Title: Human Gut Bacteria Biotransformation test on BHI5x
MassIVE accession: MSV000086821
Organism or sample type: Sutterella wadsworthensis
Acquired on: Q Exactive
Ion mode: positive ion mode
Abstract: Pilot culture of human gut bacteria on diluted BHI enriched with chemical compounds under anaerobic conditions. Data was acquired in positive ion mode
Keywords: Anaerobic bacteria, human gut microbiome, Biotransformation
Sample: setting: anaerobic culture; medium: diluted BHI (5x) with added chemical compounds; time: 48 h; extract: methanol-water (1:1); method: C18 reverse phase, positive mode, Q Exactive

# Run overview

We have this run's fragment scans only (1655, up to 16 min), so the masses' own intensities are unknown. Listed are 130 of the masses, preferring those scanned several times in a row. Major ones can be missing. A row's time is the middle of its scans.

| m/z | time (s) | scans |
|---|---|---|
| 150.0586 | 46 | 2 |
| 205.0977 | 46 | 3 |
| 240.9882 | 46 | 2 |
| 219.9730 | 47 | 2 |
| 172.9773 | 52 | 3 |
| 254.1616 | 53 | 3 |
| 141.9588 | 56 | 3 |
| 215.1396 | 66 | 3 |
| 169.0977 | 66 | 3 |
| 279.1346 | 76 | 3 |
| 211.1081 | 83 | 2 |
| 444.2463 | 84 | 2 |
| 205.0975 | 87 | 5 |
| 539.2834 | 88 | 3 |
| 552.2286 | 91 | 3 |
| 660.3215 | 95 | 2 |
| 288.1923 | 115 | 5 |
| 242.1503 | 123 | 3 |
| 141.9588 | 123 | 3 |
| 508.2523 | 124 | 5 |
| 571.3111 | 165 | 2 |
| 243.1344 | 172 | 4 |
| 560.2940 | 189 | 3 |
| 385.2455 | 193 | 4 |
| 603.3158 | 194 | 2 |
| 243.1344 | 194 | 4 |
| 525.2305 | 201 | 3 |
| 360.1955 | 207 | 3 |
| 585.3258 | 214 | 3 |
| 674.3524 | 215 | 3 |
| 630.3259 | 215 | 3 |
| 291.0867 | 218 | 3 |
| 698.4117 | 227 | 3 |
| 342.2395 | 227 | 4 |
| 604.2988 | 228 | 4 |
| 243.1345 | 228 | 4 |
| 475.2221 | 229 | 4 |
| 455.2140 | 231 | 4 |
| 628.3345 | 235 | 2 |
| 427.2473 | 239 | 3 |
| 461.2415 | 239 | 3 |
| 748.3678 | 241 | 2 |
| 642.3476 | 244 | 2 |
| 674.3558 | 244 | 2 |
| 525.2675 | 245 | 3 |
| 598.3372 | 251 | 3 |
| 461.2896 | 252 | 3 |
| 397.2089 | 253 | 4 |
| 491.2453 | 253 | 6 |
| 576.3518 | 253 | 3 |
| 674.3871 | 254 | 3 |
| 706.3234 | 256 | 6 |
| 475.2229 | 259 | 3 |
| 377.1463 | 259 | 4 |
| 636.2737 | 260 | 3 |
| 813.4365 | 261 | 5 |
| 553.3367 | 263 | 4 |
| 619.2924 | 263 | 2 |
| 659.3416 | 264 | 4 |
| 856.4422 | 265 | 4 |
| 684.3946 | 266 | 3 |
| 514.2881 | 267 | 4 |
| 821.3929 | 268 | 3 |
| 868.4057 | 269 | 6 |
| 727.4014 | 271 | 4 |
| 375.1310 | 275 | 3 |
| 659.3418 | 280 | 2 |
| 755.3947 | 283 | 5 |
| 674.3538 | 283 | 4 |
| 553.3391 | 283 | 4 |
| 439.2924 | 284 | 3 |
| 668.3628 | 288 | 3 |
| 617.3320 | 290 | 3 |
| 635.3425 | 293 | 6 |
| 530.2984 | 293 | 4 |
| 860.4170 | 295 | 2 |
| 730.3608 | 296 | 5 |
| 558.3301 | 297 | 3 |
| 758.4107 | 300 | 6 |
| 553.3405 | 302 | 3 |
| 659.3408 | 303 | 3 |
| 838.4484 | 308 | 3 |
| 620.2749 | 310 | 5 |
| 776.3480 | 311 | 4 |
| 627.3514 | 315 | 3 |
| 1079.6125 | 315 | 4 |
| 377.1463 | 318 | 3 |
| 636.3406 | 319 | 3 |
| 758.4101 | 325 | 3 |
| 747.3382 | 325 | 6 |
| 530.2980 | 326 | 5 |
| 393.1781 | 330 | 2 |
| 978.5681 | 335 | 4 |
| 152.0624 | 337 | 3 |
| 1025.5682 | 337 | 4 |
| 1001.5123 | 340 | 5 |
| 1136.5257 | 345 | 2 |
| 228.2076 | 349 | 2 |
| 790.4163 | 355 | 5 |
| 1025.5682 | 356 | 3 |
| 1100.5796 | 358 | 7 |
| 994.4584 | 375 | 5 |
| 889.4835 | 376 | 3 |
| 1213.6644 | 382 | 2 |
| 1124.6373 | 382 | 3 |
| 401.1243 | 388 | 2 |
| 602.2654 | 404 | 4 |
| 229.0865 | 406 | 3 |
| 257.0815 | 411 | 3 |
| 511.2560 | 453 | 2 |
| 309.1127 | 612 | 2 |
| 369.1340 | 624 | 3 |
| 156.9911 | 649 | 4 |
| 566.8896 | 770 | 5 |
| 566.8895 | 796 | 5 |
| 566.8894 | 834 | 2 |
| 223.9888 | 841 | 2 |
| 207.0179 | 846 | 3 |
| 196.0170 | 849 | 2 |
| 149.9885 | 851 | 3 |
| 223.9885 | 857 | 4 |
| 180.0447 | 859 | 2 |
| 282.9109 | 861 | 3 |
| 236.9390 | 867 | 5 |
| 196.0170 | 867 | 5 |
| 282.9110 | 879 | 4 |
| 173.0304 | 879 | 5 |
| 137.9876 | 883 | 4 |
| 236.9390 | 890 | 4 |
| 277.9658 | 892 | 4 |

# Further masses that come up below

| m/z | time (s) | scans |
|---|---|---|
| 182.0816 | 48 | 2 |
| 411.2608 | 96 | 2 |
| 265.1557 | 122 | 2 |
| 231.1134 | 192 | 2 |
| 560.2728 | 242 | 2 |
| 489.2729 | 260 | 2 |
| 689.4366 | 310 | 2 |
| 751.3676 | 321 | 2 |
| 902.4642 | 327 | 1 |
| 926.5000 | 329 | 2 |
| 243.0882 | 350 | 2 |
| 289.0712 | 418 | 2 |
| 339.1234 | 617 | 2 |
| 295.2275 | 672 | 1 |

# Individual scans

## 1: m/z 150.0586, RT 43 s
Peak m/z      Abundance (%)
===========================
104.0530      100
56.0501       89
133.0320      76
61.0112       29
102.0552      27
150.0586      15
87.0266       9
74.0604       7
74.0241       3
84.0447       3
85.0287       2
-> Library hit: Methionine; C5H11NO2S; [M+H]+; CSCCC(N)C(=O)O. Belongs to Carboxylic acids and derivatives.
Fragment ions:
- 56.0501 C3H6N+ loss of C2H6O2S
- 61.0112 C2H5S+ loss of C3H7NO2
- 74.0241 C2H4NO2+ loss of C3H8S
- 74.0604 C3H8NO+ loss of C2H4OS
- 84.0447 C4H6NO+
- 85.0287 C4H5O2+
- 87.0266 C4H7S+ loss of CH5NO2
- 102.0552 C4H8NO2+ loss of CH4S
- 104.0530 C4H10NS+ loss of CH2O2
- 133.0320 C5H9O2S+ loss of NH3
- 150.0586 precursor

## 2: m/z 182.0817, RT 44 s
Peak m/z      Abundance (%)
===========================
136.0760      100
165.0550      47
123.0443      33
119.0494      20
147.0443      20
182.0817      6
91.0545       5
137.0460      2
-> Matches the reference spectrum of Tyrosine. Formula C9H11NO3, ion [M+H]+, structure NC(Cc1ccc(O)cc1)C(=O)O. (Carboxylic acids and derivatives).
Fragment ions:
- 91.0545 C7H7+ loss of C2H5NO3
- 119.0494 C8H7O+ loss of CH5NO2
- 123.0443 C7H7O2+ loss of C2H5NO
- 136.0760 C8H10NO+ loss of CH2O2
- 147.0443 C9H7O2+ loss of H2O + NH3
- 165.0550 C9H9O3+ loss of NH3
- 182.0817 precursor

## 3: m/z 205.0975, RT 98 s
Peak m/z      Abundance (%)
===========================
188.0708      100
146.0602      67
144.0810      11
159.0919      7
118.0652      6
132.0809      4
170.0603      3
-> Level 2: Tryptophan | C11H12N2O2 | [M+H]+ | NC(Cc1c[nH]c2ccccc12)C(=O)O Could also be O=C(O)CNCc1c[nH]c2ccccc12.
Fragment ions:
- 118.0652 C8H8N+ loss of C3H5NO2
- 132.0809 C9H10N+ loss of C2H3NO2
- 144.0810 C10H10N+ loss of CH3NO2
- 146.0602 C9H8NO+ loss of C2H5NO
- 159.0919 C10H11N2+ loss of CH2O2
- 170.0603 C11H8NO+ loss of H2O + NH3
- 188.0708 C11H10NO2+ loss of NH3

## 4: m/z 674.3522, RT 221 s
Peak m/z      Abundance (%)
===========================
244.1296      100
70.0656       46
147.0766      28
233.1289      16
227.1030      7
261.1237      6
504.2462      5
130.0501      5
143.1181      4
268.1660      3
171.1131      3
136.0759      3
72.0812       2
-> Tentatively CC(N)C(=O)NC(C(=O)N1CCCC1C(=O)NC(Cc1ccc(O)cc1)C(=O)N1CCCC1C(=O)NC(CCC(N)=O)C(=O)O)C(C)C or a related isomer (C32H47N7O9, [M+H]+). Estimated probability 0.52. Class: Carboxylic acids and derivatives.
Structure candidates for C32H47N7O9 [M+H]+, most likely first:
- CC(N)C(=O)NC(C(=O)N1CCCC1C(=O)NC(Cc1ccc(O)cc1)C(=O)N1CCCC1C(=O)NC(CCC(N)=O)C(=O)O)C(C)C 0.47
- other 0.53
Fragment ions:
- 70.0656 C4H8N+
- 130.0501 C5H8NO3+
- 143.1181 C7H15N2O+
- 147.0766 C5H11N2O3+
- 227.1030 C10H15N2O4+
- 233.1289 C13H17N2O2+
- 244.1296 C10H18N3O4+
- 261.1237 C14H17N2O3+
- 504.2462 C24H34N5O7+ loss of C8H14N2O2

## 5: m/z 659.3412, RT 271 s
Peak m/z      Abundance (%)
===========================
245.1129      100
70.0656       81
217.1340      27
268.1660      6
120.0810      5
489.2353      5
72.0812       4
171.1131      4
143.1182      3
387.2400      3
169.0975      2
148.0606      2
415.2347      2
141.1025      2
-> Tentatively CC(NC(=O)C(N)C(C)C)C(=O)N1CCCC1C(=O)NC(Cc1ccccc1)C(=O)N1CCCC1C(=O)NC(CCC(=O)O)C(=O)O or a related isomer (C32H46N6O9, [M+H]+). Estimated probability 0.65.
Fragment ions:
- 70.0656 C4H8N+
- 72.0812 C4H10N+
- 120.0810 C8H10N+
- 171.1131 C8H15N2O2+
- 217.1340 C13H17N2O+
- 245.1129 C10H17N2O5+
- 268.1660 C13H22N3O3+
- 489.2353 C24H33N4O7+ loss of C8H14N2O2

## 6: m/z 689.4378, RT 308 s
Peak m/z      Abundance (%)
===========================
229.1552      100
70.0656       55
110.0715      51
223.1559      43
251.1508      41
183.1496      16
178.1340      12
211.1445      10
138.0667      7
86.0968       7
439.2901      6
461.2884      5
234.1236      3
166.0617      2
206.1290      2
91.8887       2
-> Tentatively CC(C)CC(NC(=O)C1CCCN1C(=O)C(CC(C)C)NC(=O)C1CCCN1C(=O)C(CC(C)C)NC(=O)C(N)Cc1cnc[nH]1)C(=O)O or a related isomer (C34H56N8O7, [M+H]+). Estimated probability 0.51.
Structure candidates for C34H56N8O7 [M+H]+, most likely first:
- CC(C)CC(NC(=O)C1CCCN1C(=O)C(CC(C)C)NC(=O)C1CCCN1C(=O)C(CC(C)C)NC(=O)C(N)Cc1cnc[nH]1)C(=O)O 0.31
- CC(C)CC(N)C(=O)NC(Cc1cnc[nH]1)C(=O)NC(CC(C)C)C(=O)N1CCCC1C(=O)NC(CC(C)C)C(=O)N1CCCC1C(=O)O 0.04
- other 0.65
Fragment ions:
- 70.0656 C4H8N+
- 86.0968 C5H12N+
- 110.0715 C5H8N3+
- 138.0667 C6H8N3O+
- 178.1340 C10H16N3+
- 183.1496 C10H19N2O+
- 211.1445 C11H19N2O2+
- 223.1559 C11H19N4O+
- 229.1552 C11H21N2O3+
- 251.1508 C12H19N4O2+
- 461.2884 C23H37N6O4+

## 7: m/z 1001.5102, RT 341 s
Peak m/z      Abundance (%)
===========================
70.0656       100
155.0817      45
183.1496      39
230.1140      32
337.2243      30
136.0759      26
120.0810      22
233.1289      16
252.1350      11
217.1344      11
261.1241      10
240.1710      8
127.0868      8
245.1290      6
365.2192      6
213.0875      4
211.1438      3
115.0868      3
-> Tentatively CCC(C)C(NC(=O)C1CCCN1C(=O)CNC(=O)C1CCCN1C(=O)C(Cc1ccccc1)NC(=O)C1CCCN1C(=O)C(N)Cc1ccc(O)cc1)C(=O)N1CCCC1C(=O)NC(CC(N)=O)C(=O)O or a related isomer (C50H68N10O12, [M+H]+). Estimated probability 0.51.
Structure candidates for C50H68N10O12 [M+H]+, most likely first:
- CCC(C)C(NC(=O)C1CCCN1C(=O)CNC(=O)C1CCCN1C(=O)C(Cc1ccccc1)NC(=O)C1CCCN1C(=O)C(N)Cc1ccc(O)cc1)C(=O)N1CCCC1C(=O)NC(CC(N)=O)C(=O)O 0.41
- other 0.59
Fragment ions:
- 70.0656 C4H8N+
- 120.0810 C8H10N+
- 127.0868 C6H11N2O+
- 136.0759 C8H10NO+
- 155.0817 C7H11N2O2+
- 183.1496 C10H19N2O+
- 213.0875 C9H13N2O4+
- 217.1344 C13H17N2O+
- 230.1140 C9H16N3O4+
- 233.1289 C13H17N2O2+
- 240.1710 C12H22N3O2+
- 245.1290 C14H17N2O2+
- 252.1350 C12H18N3O3+
- 261.1241 C14H17N2O3+
- 337.2243 C17H29N4O3+

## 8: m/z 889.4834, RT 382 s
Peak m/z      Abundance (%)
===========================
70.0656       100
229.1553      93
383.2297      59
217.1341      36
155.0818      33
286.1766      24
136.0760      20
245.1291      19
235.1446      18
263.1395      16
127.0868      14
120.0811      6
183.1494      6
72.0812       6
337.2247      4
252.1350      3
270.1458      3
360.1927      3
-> Tentatively CCC(C)C(NC(=O)C1CCCN1C(=O)CNC(=O)C1CCCN1C(=O)C(Cc1ccccc1)NC(=O)C1CCCN1C(=O)C(Cc1ccc(O)cc1)NC(=O)C(N)C(C)C)C(=O)O or a related isomer (C46H64N8O10, [M+H]+). Estimated probability 0.52.
Structure candidates for C46H64N8O10 [M+H]+, most likely first:
- CCC(C)C(NC(=O)C1CCCN1C(=O)CNC(=O)C1CCCN1C(=O)C(Cc1ccccc1)NC(=O)C1CCCN1C(=O)C(Cc1ccc(O)cc1)NC(=O)C(N)C(C)C)C(=O)O 0.23
- CCC(C)C(NC(=O)C1CCCN1C(=O)CNC(=O)C1CCCN1C(=O)C(Cc1ccccc1)NC(=O)C1CCCN1C(=O)C(NC(=O)C(N)Cc1ccc(O)cc1)C(C)C)C(=O)O (in silico) 0.03
- other 0.74
Fragment ions:
- 70.0656 C4H8N+
- 72.0812 C4H10N+
- 120.0811 C8H10N+
- 127.0868 C6H11N2O+
- 136.0760 C8H10NO+
- 155.0818 C7H11N2O2+
- 183.1494 C10H19N2O+
- 217.1341 C13H17N2O+
- 229.1553 C11H21N2O3+
- 235.1446 C13H19N2O2+
- 245.1291 C14H17N2O2+
- 263.1395 C14H19N2O3+
- 286.1766 C13H24N3O4+
- 337.2247 C17H29N4O3+
- 383.2297 C18H31N4O5+

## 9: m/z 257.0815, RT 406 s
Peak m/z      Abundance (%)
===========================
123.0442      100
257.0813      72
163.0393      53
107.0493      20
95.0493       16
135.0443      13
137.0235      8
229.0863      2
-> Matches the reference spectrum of Dihydrodaidzein. Formula C15H12O4, ion [M+H]+, structure O=C1c2ccc(O)cc2OCC1c1ccc(O)cc1. Belongs to Phenylpropanoids and polyketides / Isoflavonoids.
Fragment ions:
- 95.0493 C6H7O+ from *c1ccc(O)cc1
- 107.0493 C7H7O+ loss of C8H6O3
- 123.0442 C7H7O2+ loss of C8H6O2
- 135.0443 C8H7O2+ loss of C7H6O2
- 137.0235 C7H5O3+ loss of C8H8O
- 163.0393 C9H7O3+ from *C1COc2cc(O)ccc2C1=O
- 229.0863 C14H13O3+ loss of CO
- 257.0813 precursor

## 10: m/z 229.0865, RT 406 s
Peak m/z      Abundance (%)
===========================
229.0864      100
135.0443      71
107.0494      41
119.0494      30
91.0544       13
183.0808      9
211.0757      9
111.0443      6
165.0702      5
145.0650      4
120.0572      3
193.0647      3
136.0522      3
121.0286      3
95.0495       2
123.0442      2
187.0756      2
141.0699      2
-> Likely O=C1C=C(C=Cc2ccc(O)cc2)C=C(O)C1 (C14H12O3, [M+H]+). Estimated probability 0.75. Class: Stilbenes.
Structure candidates for C14H12O3 [M+H]+, most likely first:
- O=C1C=C(C=Cc2ccc(O)cc2)C=C(O)C1 0.75
- other 0.25
Fragment ions:
- 91.0544 C7H7+ benzyl/tropylium
- 107.0494 C7H7O+ loss of C7H6O2
- 111.0443 C6H7O2+ from *C1=CC(=O)CC(O)=C1
- 119.0494 C8H7O+ from *C=Cc1ccc(O)cc1
- 135.0443 C8H7O2+ from *C=CC1=CC(=O)CC(O)=C1
- 145.0650 C10H9O+ loss of C4H4O2
- 165.0702 C13H9+ loss of CH2O2 + H2O
- 183.0808 C13H11O+ loss of CH2O2
- 193.0647 C14H9O+ loss of 2 H2O
- 211.0757 C14H11O2+ loss of H2O
- 229.0864 precursor

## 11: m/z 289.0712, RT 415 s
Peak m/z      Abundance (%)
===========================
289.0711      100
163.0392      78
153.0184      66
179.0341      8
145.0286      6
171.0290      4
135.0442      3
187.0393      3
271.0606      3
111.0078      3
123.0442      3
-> [M+H]+ of C15H12O6; probably Eriodictyol, O=C1CC(c2ccc(O)c(O)c2)Oc2cc(O)cc(O)c21 or a near isomer. Estimated probability 0.89. Class: Linear 1,3-diarylpropanoids.
Structure candidates for C15H12O6 [M+H]+, most likely first:
- Eriodictyol, O=C1CC(c2ccc(O)c(O)c2)Oc2cc(O)cc(O)c21 0.47
- 2',3,4,4',6'-pentahydroxychalcone, O=C(C=Cc1ccc(O)c(O)c1)c1c(O)cc(O)cc1O 0.22
- other 0.31
Fragment ions:
- 135.0442 C8H7O2+ loss of C7H6O4
- 145.0286 C9H5O2+ loss of C6H8O4
- 153.0184 C7H5O4+ loss of C8H8O2
- 163.0392 C9H7O3+ loss of C6H6O3
- 171.0290 C7H7O5+ loss of C8H6O
- 179.0341 C9H7O4+ loss of C6H6O2
- 187.0393 C11H7O3+ loss of C4H6O3
- 289.0711 precursor

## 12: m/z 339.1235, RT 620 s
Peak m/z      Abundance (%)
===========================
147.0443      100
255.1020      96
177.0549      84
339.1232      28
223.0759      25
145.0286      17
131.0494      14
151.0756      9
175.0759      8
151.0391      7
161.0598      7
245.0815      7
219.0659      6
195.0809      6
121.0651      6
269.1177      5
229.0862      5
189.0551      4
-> [M+H]+, C20H18O5, COc1cc(C=CC(=O)CC(=O)C=Cc2ccc(O)cc2)ccc1O, Demethoxycurcumin [level 2].
Fragment ions:
- 121.0651 C8H9O+ from *C=Cc1ccc(O)cc1
- 131.0494 C9H7O+
- 145.0286 C9H5O2+ loss of C11H14O3
- 147.0443 C9H7O2+ coumaroyl acylium
- 151.0391 C8H7O3+ loss of C12H12O2
- 151.0756 C9H11O2+ loss of C11H8O3
- 161.0598 C10H9O2+ from *CC(=O)C=Cc1ccc(O)cc1
- 175.0759 C11H11O2+ loss of C9H8O3
- 177.0549 C10H9O3+ feruloyl acylium
- 189.0551 C11H9O3+ loss of C9H10O2
- 195.0809 C14H11O+ loss of C6H8O4
- 219.0659 C12H11O4+ from *C(=O)CC(=O)C=Cc1ccc(O)c(OC)c1
- 223.0759 C15H11O2+ loss of C5H8O3
- 229.0862 C14H13O3+ loss of C6H6O2
- 255.1020 C16H15O3+ loss of C4H4O2
- 269.1177 C17H17O3+ loss of C3H2O2
- 339.1232 precursor

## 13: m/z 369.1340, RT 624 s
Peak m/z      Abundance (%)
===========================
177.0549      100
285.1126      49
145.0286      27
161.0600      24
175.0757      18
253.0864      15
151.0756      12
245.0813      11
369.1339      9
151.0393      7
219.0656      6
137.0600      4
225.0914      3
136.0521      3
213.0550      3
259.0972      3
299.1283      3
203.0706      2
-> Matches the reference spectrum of curcumin. Formula C21H20O6, ion [M+H]+, structure COc1cc(C=CC(=O)CC(=O)C=Cc2ccc(O)c(OC)c2)ccc1O. The spectrum does not separate it from COc1ccc(C=CC(=O)CC(=O)C=Cc2cccc(O)c2OC)cc1O.
Fragment ions:
- 137.0600 C8H9O2+
- 145.0286 C9H5O2+
- 151.0393 C8H7O3+
- 151.0756 C9H11O2+
- 161.0600 C10H9O2+
- 175.0757 C11H11O2+ loss of C10H10O4
- 177.0549 C10H9O3+ loss of C11H12O3
- 203.0706 C12H11O3+ loss of C9H10O3
- 213.0550 C13H9O3+ loss of C8H12O3
- 219.0656 C12H11O4+ loss of C9H10O2
- 225.0914 C15H13O2+ loss of C6H8O4
- 245.0813 C14H13O4+ loss of C7H8O2
- 253.0864 C16H13O3+ loss of C5H8O3
- 259.0972 C15H15O4+ loss of C6H6O2
- 285.1126 C17H17O4+ loss of C4H4O2
- 299.1283 C18H19O4+ loss of C3H2O2
- 369.1339 precursor

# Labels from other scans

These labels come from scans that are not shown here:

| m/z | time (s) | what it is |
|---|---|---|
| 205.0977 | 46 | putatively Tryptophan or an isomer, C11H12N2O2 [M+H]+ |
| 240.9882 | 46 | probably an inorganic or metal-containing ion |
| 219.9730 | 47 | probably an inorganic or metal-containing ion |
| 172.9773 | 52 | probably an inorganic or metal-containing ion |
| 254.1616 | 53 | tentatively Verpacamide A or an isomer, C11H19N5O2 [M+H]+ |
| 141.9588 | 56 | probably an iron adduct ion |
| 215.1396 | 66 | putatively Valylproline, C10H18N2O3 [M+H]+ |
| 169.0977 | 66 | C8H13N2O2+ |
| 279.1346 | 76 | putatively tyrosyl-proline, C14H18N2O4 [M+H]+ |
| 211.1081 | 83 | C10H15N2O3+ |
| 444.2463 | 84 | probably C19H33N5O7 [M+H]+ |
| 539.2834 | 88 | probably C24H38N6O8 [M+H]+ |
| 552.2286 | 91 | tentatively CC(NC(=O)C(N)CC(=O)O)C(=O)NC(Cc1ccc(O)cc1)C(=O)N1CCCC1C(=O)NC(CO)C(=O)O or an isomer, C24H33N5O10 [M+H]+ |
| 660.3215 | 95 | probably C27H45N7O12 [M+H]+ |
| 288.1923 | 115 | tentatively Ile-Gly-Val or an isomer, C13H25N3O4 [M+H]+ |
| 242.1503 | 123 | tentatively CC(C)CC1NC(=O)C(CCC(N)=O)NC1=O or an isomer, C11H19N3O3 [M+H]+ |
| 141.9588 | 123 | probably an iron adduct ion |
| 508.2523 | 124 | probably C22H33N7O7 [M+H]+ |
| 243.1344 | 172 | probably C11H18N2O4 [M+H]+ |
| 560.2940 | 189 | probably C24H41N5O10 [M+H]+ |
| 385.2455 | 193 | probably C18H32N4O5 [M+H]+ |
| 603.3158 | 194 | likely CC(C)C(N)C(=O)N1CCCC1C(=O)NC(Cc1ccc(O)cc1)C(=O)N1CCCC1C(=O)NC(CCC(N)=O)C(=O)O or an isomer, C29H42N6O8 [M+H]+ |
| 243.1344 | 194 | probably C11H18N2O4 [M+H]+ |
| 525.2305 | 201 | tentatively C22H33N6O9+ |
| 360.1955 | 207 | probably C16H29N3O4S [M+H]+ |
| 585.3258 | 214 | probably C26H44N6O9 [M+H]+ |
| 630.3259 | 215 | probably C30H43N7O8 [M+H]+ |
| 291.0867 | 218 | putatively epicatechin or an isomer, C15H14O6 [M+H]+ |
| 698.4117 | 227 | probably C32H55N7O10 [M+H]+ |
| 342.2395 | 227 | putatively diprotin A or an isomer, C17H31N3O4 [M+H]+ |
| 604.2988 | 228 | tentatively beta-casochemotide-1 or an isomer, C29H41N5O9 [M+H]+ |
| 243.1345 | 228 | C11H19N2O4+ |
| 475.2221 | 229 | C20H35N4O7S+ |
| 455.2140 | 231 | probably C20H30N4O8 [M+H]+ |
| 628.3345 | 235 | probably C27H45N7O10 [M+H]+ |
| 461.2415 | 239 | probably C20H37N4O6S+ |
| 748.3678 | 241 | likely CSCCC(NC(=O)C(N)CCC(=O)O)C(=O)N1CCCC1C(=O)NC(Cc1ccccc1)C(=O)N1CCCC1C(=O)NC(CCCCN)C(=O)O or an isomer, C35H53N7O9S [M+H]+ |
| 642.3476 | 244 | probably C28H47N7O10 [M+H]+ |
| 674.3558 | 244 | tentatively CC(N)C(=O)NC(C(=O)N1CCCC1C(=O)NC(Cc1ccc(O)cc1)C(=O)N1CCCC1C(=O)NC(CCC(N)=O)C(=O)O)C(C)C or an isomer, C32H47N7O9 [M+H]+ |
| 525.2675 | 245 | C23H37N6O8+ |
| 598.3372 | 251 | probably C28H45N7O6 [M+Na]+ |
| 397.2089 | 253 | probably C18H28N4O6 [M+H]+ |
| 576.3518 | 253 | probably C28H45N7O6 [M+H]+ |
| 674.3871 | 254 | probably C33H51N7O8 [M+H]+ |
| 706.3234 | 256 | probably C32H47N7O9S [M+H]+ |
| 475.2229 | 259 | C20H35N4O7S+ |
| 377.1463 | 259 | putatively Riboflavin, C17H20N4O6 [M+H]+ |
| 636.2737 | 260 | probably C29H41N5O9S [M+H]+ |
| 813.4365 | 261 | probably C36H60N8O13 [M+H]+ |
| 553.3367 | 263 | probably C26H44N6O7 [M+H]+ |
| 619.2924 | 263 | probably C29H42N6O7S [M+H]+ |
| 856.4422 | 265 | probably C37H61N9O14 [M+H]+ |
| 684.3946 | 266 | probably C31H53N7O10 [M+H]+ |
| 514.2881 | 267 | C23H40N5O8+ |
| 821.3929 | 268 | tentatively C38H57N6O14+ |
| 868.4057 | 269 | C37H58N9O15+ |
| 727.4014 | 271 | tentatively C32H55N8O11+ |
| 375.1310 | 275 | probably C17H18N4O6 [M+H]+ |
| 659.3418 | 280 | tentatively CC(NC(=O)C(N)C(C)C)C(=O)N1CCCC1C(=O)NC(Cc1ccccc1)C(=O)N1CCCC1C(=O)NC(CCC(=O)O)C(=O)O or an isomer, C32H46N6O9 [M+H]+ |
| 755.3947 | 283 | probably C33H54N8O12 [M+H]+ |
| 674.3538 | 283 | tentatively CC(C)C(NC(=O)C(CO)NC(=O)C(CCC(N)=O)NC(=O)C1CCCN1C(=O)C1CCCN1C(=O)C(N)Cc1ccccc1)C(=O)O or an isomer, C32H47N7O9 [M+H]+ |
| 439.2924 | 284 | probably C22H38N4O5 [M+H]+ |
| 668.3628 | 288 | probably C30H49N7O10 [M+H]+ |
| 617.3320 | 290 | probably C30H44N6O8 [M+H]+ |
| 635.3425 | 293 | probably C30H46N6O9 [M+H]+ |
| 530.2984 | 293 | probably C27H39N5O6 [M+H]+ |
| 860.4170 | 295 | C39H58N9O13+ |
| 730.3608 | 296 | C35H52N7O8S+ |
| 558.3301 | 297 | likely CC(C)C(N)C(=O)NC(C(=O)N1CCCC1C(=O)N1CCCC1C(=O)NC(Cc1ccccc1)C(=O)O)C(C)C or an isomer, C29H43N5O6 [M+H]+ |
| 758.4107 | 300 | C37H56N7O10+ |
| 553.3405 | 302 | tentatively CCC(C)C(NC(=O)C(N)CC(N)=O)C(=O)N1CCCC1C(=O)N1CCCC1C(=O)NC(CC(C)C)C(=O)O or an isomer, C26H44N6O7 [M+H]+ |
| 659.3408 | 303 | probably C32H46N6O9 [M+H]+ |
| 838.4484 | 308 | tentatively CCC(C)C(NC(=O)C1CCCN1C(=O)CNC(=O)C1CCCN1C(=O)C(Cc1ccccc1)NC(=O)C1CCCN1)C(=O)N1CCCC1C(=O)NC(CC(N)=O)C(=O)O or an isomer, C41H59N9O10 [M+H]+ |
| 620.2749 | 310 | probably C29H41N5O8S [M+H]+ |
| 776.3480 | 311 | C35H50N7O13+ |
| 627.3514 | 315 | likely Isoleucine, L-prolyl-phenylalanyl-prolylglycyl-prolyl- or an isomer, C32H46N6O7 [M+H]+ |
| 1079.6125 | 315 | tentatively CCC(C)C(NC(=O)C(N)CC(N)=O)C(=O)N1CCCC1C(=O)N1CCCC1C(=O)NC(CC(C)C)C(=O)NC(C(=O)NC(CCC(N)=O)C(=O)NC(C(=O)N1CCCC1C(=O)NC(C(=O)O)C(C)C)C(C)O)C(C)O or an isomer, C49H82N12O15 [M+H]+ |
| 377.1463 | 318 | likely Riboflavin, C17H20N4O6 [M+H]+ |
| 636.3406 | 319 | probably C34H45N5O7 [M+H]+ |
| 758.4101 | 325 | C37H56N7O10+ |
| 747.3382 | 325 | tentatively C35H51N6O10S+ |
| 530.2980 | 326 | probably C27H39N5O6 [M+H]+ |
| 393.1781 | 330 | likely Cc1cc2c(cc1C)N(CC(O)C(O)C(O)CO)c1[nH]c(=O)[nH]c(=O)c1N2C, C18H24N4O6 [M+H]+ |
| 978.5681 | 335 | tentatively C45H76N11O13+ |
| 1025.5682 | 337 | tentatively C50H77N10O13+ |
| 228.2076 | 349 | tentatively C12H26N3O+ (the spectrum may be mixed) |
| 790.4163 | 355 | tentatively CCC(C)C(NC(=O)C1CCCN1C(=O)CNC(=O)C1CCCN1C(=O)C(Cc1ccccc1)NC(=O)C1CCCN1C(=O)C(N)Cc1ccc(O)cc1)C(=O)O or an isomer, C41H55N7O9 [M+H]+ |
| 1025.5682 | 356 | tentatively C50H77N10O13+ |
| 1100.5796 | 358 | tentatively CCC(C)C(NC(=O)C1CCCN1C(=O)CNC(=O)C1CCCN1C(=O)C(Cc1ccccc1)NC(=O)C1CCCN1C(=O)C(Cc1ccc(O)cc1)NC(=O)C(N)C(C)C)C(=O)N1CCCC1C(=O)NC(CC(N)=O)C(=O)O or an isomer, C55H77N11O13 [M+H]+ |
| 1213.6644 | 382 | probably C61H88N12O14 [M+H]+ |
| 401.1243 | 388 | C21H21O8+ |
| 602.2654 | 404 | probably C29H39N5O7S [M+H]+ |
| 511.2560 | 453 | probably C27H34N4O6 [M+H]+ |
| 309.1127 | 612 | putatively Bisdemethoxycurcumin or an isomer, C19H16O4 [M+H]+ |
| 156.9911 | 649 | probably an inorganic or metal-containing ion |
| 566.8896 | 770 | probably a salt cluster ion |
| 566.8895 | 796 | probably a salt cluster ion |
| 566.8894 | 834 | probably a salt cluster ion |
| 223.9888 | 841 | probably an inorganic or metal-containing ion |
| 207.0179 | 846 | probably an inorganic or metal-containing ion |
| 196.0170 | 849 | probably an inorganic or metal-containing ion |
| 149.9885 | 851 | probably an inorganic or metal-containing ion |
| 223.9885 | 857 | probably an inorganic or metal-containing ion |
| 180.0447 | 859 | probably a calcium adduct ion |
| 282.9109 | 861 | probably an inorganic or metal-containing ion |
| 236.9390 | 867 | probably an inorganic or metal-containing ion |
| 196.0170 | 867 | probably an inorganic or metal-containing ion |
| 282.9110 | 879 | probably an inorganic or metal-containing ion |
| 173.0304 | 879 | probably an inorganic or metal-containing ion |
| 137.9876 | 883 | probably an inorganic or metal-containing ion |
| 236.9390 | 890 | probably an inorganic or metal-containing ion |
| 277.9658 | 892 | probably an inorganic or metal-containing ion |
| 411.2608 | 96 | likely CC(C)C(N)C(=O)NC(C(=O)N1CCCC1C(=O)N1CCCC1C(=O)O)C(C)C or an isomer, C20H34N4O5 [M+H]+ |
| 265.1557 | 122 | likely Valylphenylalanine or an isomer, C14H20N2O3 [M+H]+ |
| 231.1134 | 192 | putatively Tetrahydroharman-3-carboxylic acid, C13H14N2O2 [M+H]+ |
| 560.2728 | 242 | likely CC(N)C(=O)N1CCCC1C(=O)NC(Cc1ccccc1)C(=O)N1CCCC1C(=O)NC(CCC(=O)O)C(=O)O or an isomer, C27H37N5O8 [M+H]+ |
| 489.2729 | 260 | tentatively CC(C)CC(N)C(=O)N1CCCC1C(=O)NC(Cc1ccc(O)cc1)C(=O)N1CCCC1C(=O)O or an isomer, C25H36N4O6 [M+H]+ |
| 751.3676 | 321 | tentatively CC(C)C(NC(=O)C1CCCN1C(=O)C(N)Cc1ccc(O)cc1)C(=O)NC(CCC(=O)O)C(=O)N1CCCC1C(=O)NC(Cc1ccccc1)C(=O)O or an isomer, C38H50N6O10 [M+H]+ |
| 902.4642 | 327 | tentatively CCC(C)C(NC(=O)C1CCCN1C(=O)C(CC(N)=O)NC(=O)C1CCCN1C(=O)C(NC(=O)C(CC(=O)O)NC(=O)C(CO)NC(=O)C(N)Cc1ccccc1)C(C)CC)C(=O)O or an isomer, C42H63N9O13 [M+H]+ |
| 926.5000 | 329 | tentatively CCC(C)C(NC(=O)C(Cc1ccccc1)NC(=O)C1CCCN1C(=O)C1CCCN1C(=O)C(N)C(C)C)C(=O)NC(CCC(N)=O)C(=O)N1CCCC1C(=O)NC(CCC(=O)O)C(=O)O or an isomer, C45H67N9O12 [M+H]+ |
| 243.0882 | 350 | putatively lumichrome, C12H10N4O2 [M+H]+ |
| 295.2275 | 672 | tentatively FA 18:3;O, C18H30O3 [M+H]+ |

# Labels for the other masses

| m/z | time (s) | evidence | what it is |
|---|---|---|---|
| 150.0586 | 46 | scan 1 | putatively Methionine, C5H11NO2S [M+H]+ |
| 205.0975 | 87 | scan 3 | putatively Tryptophan or an isomer, C11H12N2O2 [M+H]+ |
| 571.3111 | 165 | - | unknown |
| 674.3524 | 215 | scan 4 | tentatively CC(N)C(=O)NC(C(=O)N1CCCC1C(=O)NC(Cc1ccc(O)cc1)C(=O)N1CCCC1C(=O)NC(CCC(N)=O)C(=O)O)C(C)C or an isomer, C32H47N7O9 [M+H]+ |
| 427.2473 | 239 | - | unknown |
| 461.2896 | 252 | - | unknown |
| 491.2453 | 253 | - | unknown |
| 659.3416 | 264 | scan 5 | tentatively CC(NC(=O)C(N)C(C)C)C(=O)N1CCCC1C(=O)NC(Cc1ccccc1)C(=O)N1CCCC1C(=O)NC(CCC(=O)O)C(=O)O or an isomer, C32H46N6O9 [M+H]+ |
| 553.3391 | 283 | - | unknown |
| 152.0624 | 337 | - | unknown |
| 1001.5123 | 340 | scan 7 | tentatively CCC(C)C(NC(=O)C1CCCN1C(=O)CNC(=O)C1CCCN1C(=O)C(Cc1ccccc1)NC(=O)C1CCCN1C(=O)C(N)Cc1ccc(O)cc1)C(=O)N1CCCC1C(=O)NC(CC(N)=O)C(=O)O or an isomer, C50H68N10O12 [M+H]+ |
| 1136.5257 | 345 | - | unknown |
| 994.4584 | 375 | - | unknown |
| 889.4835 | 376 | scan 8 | tentatively CCC(C)C(NC(=O)C1CCCN1C(=O)CNC(=O)C1CCCN1C(=O)C(Cc1ccccc1)NC(=O)C1CCCN1C(=O)C(Cc1ccc(O)cc1)NC(=O)C(N)C(C)C)C(=O)O or an isomer, C46H64N8O10 [M+H]+ |
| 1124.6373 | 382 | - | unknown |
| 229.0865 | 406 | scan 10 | likely O=C1C=C(C=Cc2ccc(O)cc2)C=C(O)C1, C14H12O3 [M+H]+ |
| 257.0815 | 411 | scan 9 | putatively Dihydrodaidzein, C15H12O4 [M+H]+ |
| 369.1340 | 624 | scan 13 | putatively curcumin or an isomer, C21H20O6 [M+H]+ |
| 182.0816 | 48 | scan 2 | putatively Tyrosine, C9H11NO3 [M+H]+ |
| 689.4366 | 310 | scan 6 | tentatively CC(C)CC(NC(=O)C1CCCN1C(=O)C(CC(C)C)NC(=O)C1CCCN1C(=O)C(CC(C)C)NC(=O)C(N)Cc1cnc[nH]1)C(=O)O or an isomer, C34H56N8O7 [M+H]+ |
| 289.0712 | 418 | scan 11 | likely Eriodictyol or an isomer, C15H12O6 [M+H]+ |
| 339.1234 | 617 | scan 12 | putatively Demethoxycurcumin, C20H18O5 [M+H]+ |

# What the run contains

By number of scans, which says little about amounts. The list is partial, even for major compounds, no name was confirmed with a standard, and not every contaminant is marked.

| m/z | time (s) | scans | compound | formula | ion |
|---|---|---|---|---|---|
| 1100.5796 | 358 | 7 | tentatively CCC(C)C(NC(=O)C1CCCN1C(=O)CNC(=O)C1CCCN1C(=O)C(Cc1ccccc1)NC(=O)C1CCCN1C(=O)C(Cc1ccc(O)cc1)NC(=O)C(N)C(C)C)C(=O)N1CCCC1C(=O)NC(CC(N)=O)C(=O)O or an isomer | C55H77N11O13 | [M+H]+ |
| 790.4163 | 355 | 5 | tentatively CCC(C)C(NC(=O)C1CCCN1C(=O)CNC(=O)C1CCCN1C(=O)C(Cc1ccccc1)NC(=O)C1CCCN1C(=O)C(N)Cc1ccc(O)cc1)C(=O)O or an isomer | C41H55N7O9 | [M+H]+ |
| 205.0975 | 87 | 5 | putatively Tryptophan or an isomer | C11H12N2O2 | [M+H]+ |
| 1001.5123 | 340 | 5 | tentatively CCC(C)C(NC(=O)C1CCCN1C(=O)CNC(=O)C1CCCN1C(=O)C(Cc1ccccc1)NC(=O)C1CCCN1C(=O)C(N)Cc1ccc(O)cc1)C(=O)N1CCCC1C(=O)NC(CC(N)=O)C(=O)O or an isomer | C50H68N10O12 | [M+H]+ |
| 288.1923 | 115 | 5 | tentatively Ile-Gly-Val or an isomer | C13H25N3O4 | [M+H]+ |
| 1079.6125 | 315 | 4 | tentatively CCC(C)C(NC(=O)C(N)CC(N)=O)C(=O)N1CCCC1C(=O)N1CCCC1C(=O)NC(CC(C)C)C(=O)NC(C(=O)NC(CCC(N)=O)C(=O)NC(C(=O)N1CCCC1C(=O)NC(C(=O)O)C(C)C)C(C)O)C(C)O or an isomer | C49H82N12O15 | [M+H]+ |
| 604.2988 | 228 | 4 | tentatively beta-casochemotide-1 or an isomer | C29H41N5O9 | [M+H]+ |
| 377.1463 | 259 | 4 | putatively Riboflavin | C17H20N4O6 | [M+H]+ |
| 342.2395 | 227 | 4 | putatively diprotin A or an isomer | C17H31N3O4 | [M+H]+ |
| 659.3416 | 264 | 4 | tentatively CC(NC(=O)C(N)C(C)C)C(=O)N1CCCC1C(=O)NC(Cc1ccccc1)C(=O)N1CCCC1C(=O)NC(CCC(=O)O)C(=O)O or an isomer | C32H46N6O9 | [M+H]+ |
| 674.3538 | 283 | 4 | tentatively CC(C)C(NC(=O)C(CO)NC(=O)C(CCC(N)=O)NC(=O)C1CCCN1C(=O)C1CCCN1C(=O)C(N)Cc1ccccc1)C(=O)O or an isomer | C32H47N7O9 | [M+H]+ |
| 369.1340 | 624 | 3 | putatively curcumin or an isomer | C21H20O6 | [M+H]+ |
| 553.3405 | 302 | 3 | tentatively CCC(C)C(NC(=O)C(N)CC(N)=O)C(=O)N1CCCC1C(=O)N1CCCC1C(=O)NC(CC(C)C)C(=O)O or an isomer | C26H44N6O7 | [M+H]+ |
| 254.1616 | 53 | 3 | tentatively Verpacamide A or an isomer | C11H19N5O2 | [M+H]+ |
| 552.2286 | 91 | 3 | tentatively CC(NC(=O)C(N)CC(=O)O)C(=O)NC(Cc1ccc(O)cc1)C(=O)N1CCCC1C(=O)NC(CO)C(=O)O or an isomer | C24H33N5O10 | [M+H]+ |
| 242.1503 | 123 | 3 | tentatively CC(C)CC1NC(=O)C(CCC(N)=O)NC1=O or an isomer | C11H19N3O3 | [M+H]+ |
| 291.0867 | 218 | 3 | putatively epicatechin or an isomer | C15H14O6 | [M+H]+ |
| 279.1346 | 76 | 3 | putatively tyrosyl-proline | C14H18N2O4 | [M+H]+ |
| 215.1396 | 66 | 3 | putatively Valylproline | C10H18N2O3 | [M+H]+ |
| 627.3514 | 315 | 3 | likely Isoleucine, L-prolyl-phenylalanyl-prolylglycyl-prolyl- or an isomer | C32H46N6O7 | [M+H]+ |
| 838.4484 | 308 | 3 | tentatively CCC(C)C(NC(=O)C1CCCN1C(=O)CNC(=O)C1CCCN1C(=O)C(Cc1ccccc1)NC(=O)C1CCCN1)C(=O)N1CCCC1C(=O)NC(CC(N)=O)C(=O)O or an isomer | C41H59N9O10 | [M+H]+ |
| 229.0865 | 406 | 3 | likely O=C1C=C(C=Cc2ccc(O)cc2)C=C(O)C1 | C14H12O3 | [M+H]+ |
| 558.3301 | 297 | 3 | likely CC(C)C(N)C(=O)NC(C(=O)N1CCCC1C(=O)N1CCCC1C(=O)NC(Cc1ccccc1)C(=O)O)C(C)C or an isomer | C29H43N5O6 | [M+H]+ |
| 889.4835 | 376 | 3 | tentatively CCC(C)C(NC(=O)C1CCCN1C(=O)CNC(=O)C1CCCN1C(=O)C(Cc1ccccc1)NC(=O)C1CCCN1C(=O)C(Cc1ccc(O)cc1)NC(=O)C(N)C(C)C)C(=O)O or an isomer | C46H64N8O10 | [M+H]+ |
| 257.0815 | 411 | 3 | putatively Dihydrodaidzein | C15H12O4 | [M+H]+ |
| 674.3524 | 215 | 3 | tentatively CC(N)C(=O)NC(C(=O)N1CCCC1C(=O)NC(Cc1ccc(O)cc1)C(=O)N1CCCC1C(=O)NC(CCC(N)=O)C(=O)O)C(C)C or an isomer | C32H47N7O9 | [M+H]+ |
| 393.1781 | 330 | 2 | likely Cc1cc2c(cc1C)N(CC(O)C(O)C(O)CO)c1[nH]c(=O)[nH]c(=O)c1N2C | C18H24N4O6 | [M+H]+ |
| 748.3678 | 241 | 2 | likely CSCCC(NC(=O)C(N)CCC(=O)O)C(=O)N1CCCC1C(=O)NC(Cc1ccccc1)C(=O)N1CCCC1C(=O)NC(CCCCN)C(=O)O or an isomer | C35H53N7O9S | [M+H]+ |
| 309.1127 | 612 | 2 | putatively Bisdemethoxycurcumin or an isomer | C19H16O4 | [M+H]+ |
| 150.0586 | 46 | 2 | putatively Methionine | C5H11NO2S | [M+H]+ |
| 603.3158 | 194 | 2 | likely CC(C)C(N)C(=O)N1CCCC1C(=O)NC(Cc1ccc(O)cc1)C(=O)N1CCCC1C(=O)NC(CCC(N)=O)C(=O)O or an isomer | C29H42N6O8 | [M+H]+ |
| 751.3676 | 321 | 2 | tentatively CC(C)C(NC(=O)C1CCCN1C(=O)C(N)Cc1ccc(O)cc1)C(=O)NC(CCC(=O)O)C(=O)N1CCCC1C(=O)NC(Cc1ccccc1)C(=O)O or an isomer | C38H50N6O10 | [M+H]+ |
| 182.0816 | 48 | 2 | putatively Tyrosine | C9H11NO3 | [M+H]+ |
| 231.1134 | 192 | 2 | putatively Tetrahydroharman-3-carboxylic acid | C13H14N2O2 | [M+H]+ |
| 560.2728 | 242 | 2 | likely CC(N)C(=O)N1CCCC1C(=O)NC(Cc1ccccc1)C(=O)N1CCCC1C(=O)NC(CCC(=O)O)C(=O)O or an isomer | C27H37N5O8 | [M+H]+ |
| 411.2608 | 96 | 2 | likely CC(C)C(N)C(=O)NC(C(=O)N1CCCC1C(=O)N1CCCC1C(=O)O)C(C)C or an isomer | C20H34N4O5 | [M+H]+ |
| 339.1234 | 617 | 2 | putatively Demethoxycurcumin | C20H18O5 | [M+H]+ |
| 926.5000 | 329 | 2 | tentatively CCC(C)C(NC(=O)C(Cc1ccccc1)NC(=O)C1CCCN1C(=O)C1CCCN1C(=O)C(N)C(C)C)C(=O)NC(CCC(N)=O)C(=O)N1CCCC1C(=O)NC(CCC(=O)O)C(=O)O or an isomer | C45H67N9O12 | [M+H]+ |
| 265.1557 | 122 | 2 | likely Valylphenylalanine or an isomer | C14H20N2O3 | [M+H]+ |
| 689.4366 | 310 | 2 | tentatively CC(C)CC(NC(=O)C1CCCN1C(=O)C(CC(C)C)NC(=O)C1CCCN1C(=O)C(CC(C)C)NC(=O)C(N)Cc1cnc[nH]1)C(=O)O or an isomer | C34H56N8O7 | [M+H]+ |
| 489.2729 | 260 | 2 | tentatively CC(C)CC(N)C(=O)N1CCCC1C(=O)NC(Cc1ccc(O)cc1)C(=O)N1CCCC1C(=O)O or an isomer | C25H36N4O6 | [M+H]+ |
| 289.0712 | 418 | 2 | likely Eriodictyol or an isomer | C15H12O6 | [M+H]+ |
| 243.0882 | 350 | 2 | putatively lumichrome | C12H10N4O2 | [M+H]+ |
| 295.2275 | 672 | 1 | tentatively FA 18:3;O | C18H30O3 | [M+H]+ |
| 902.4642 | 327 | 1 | tentatively CCC(C)C(NC(=O)C1CCCN1C(=O)C(CC(N)=O)NC(=O)C1CCCN1C(=O)C(NC(=O)C(CC(=O)O)NC(=O)C(CO)NC(=O)C(N)Cc1ccccc1)C(C)CC)C(=O)O or an isomer | C42H63N9O13 | [M+H]+ |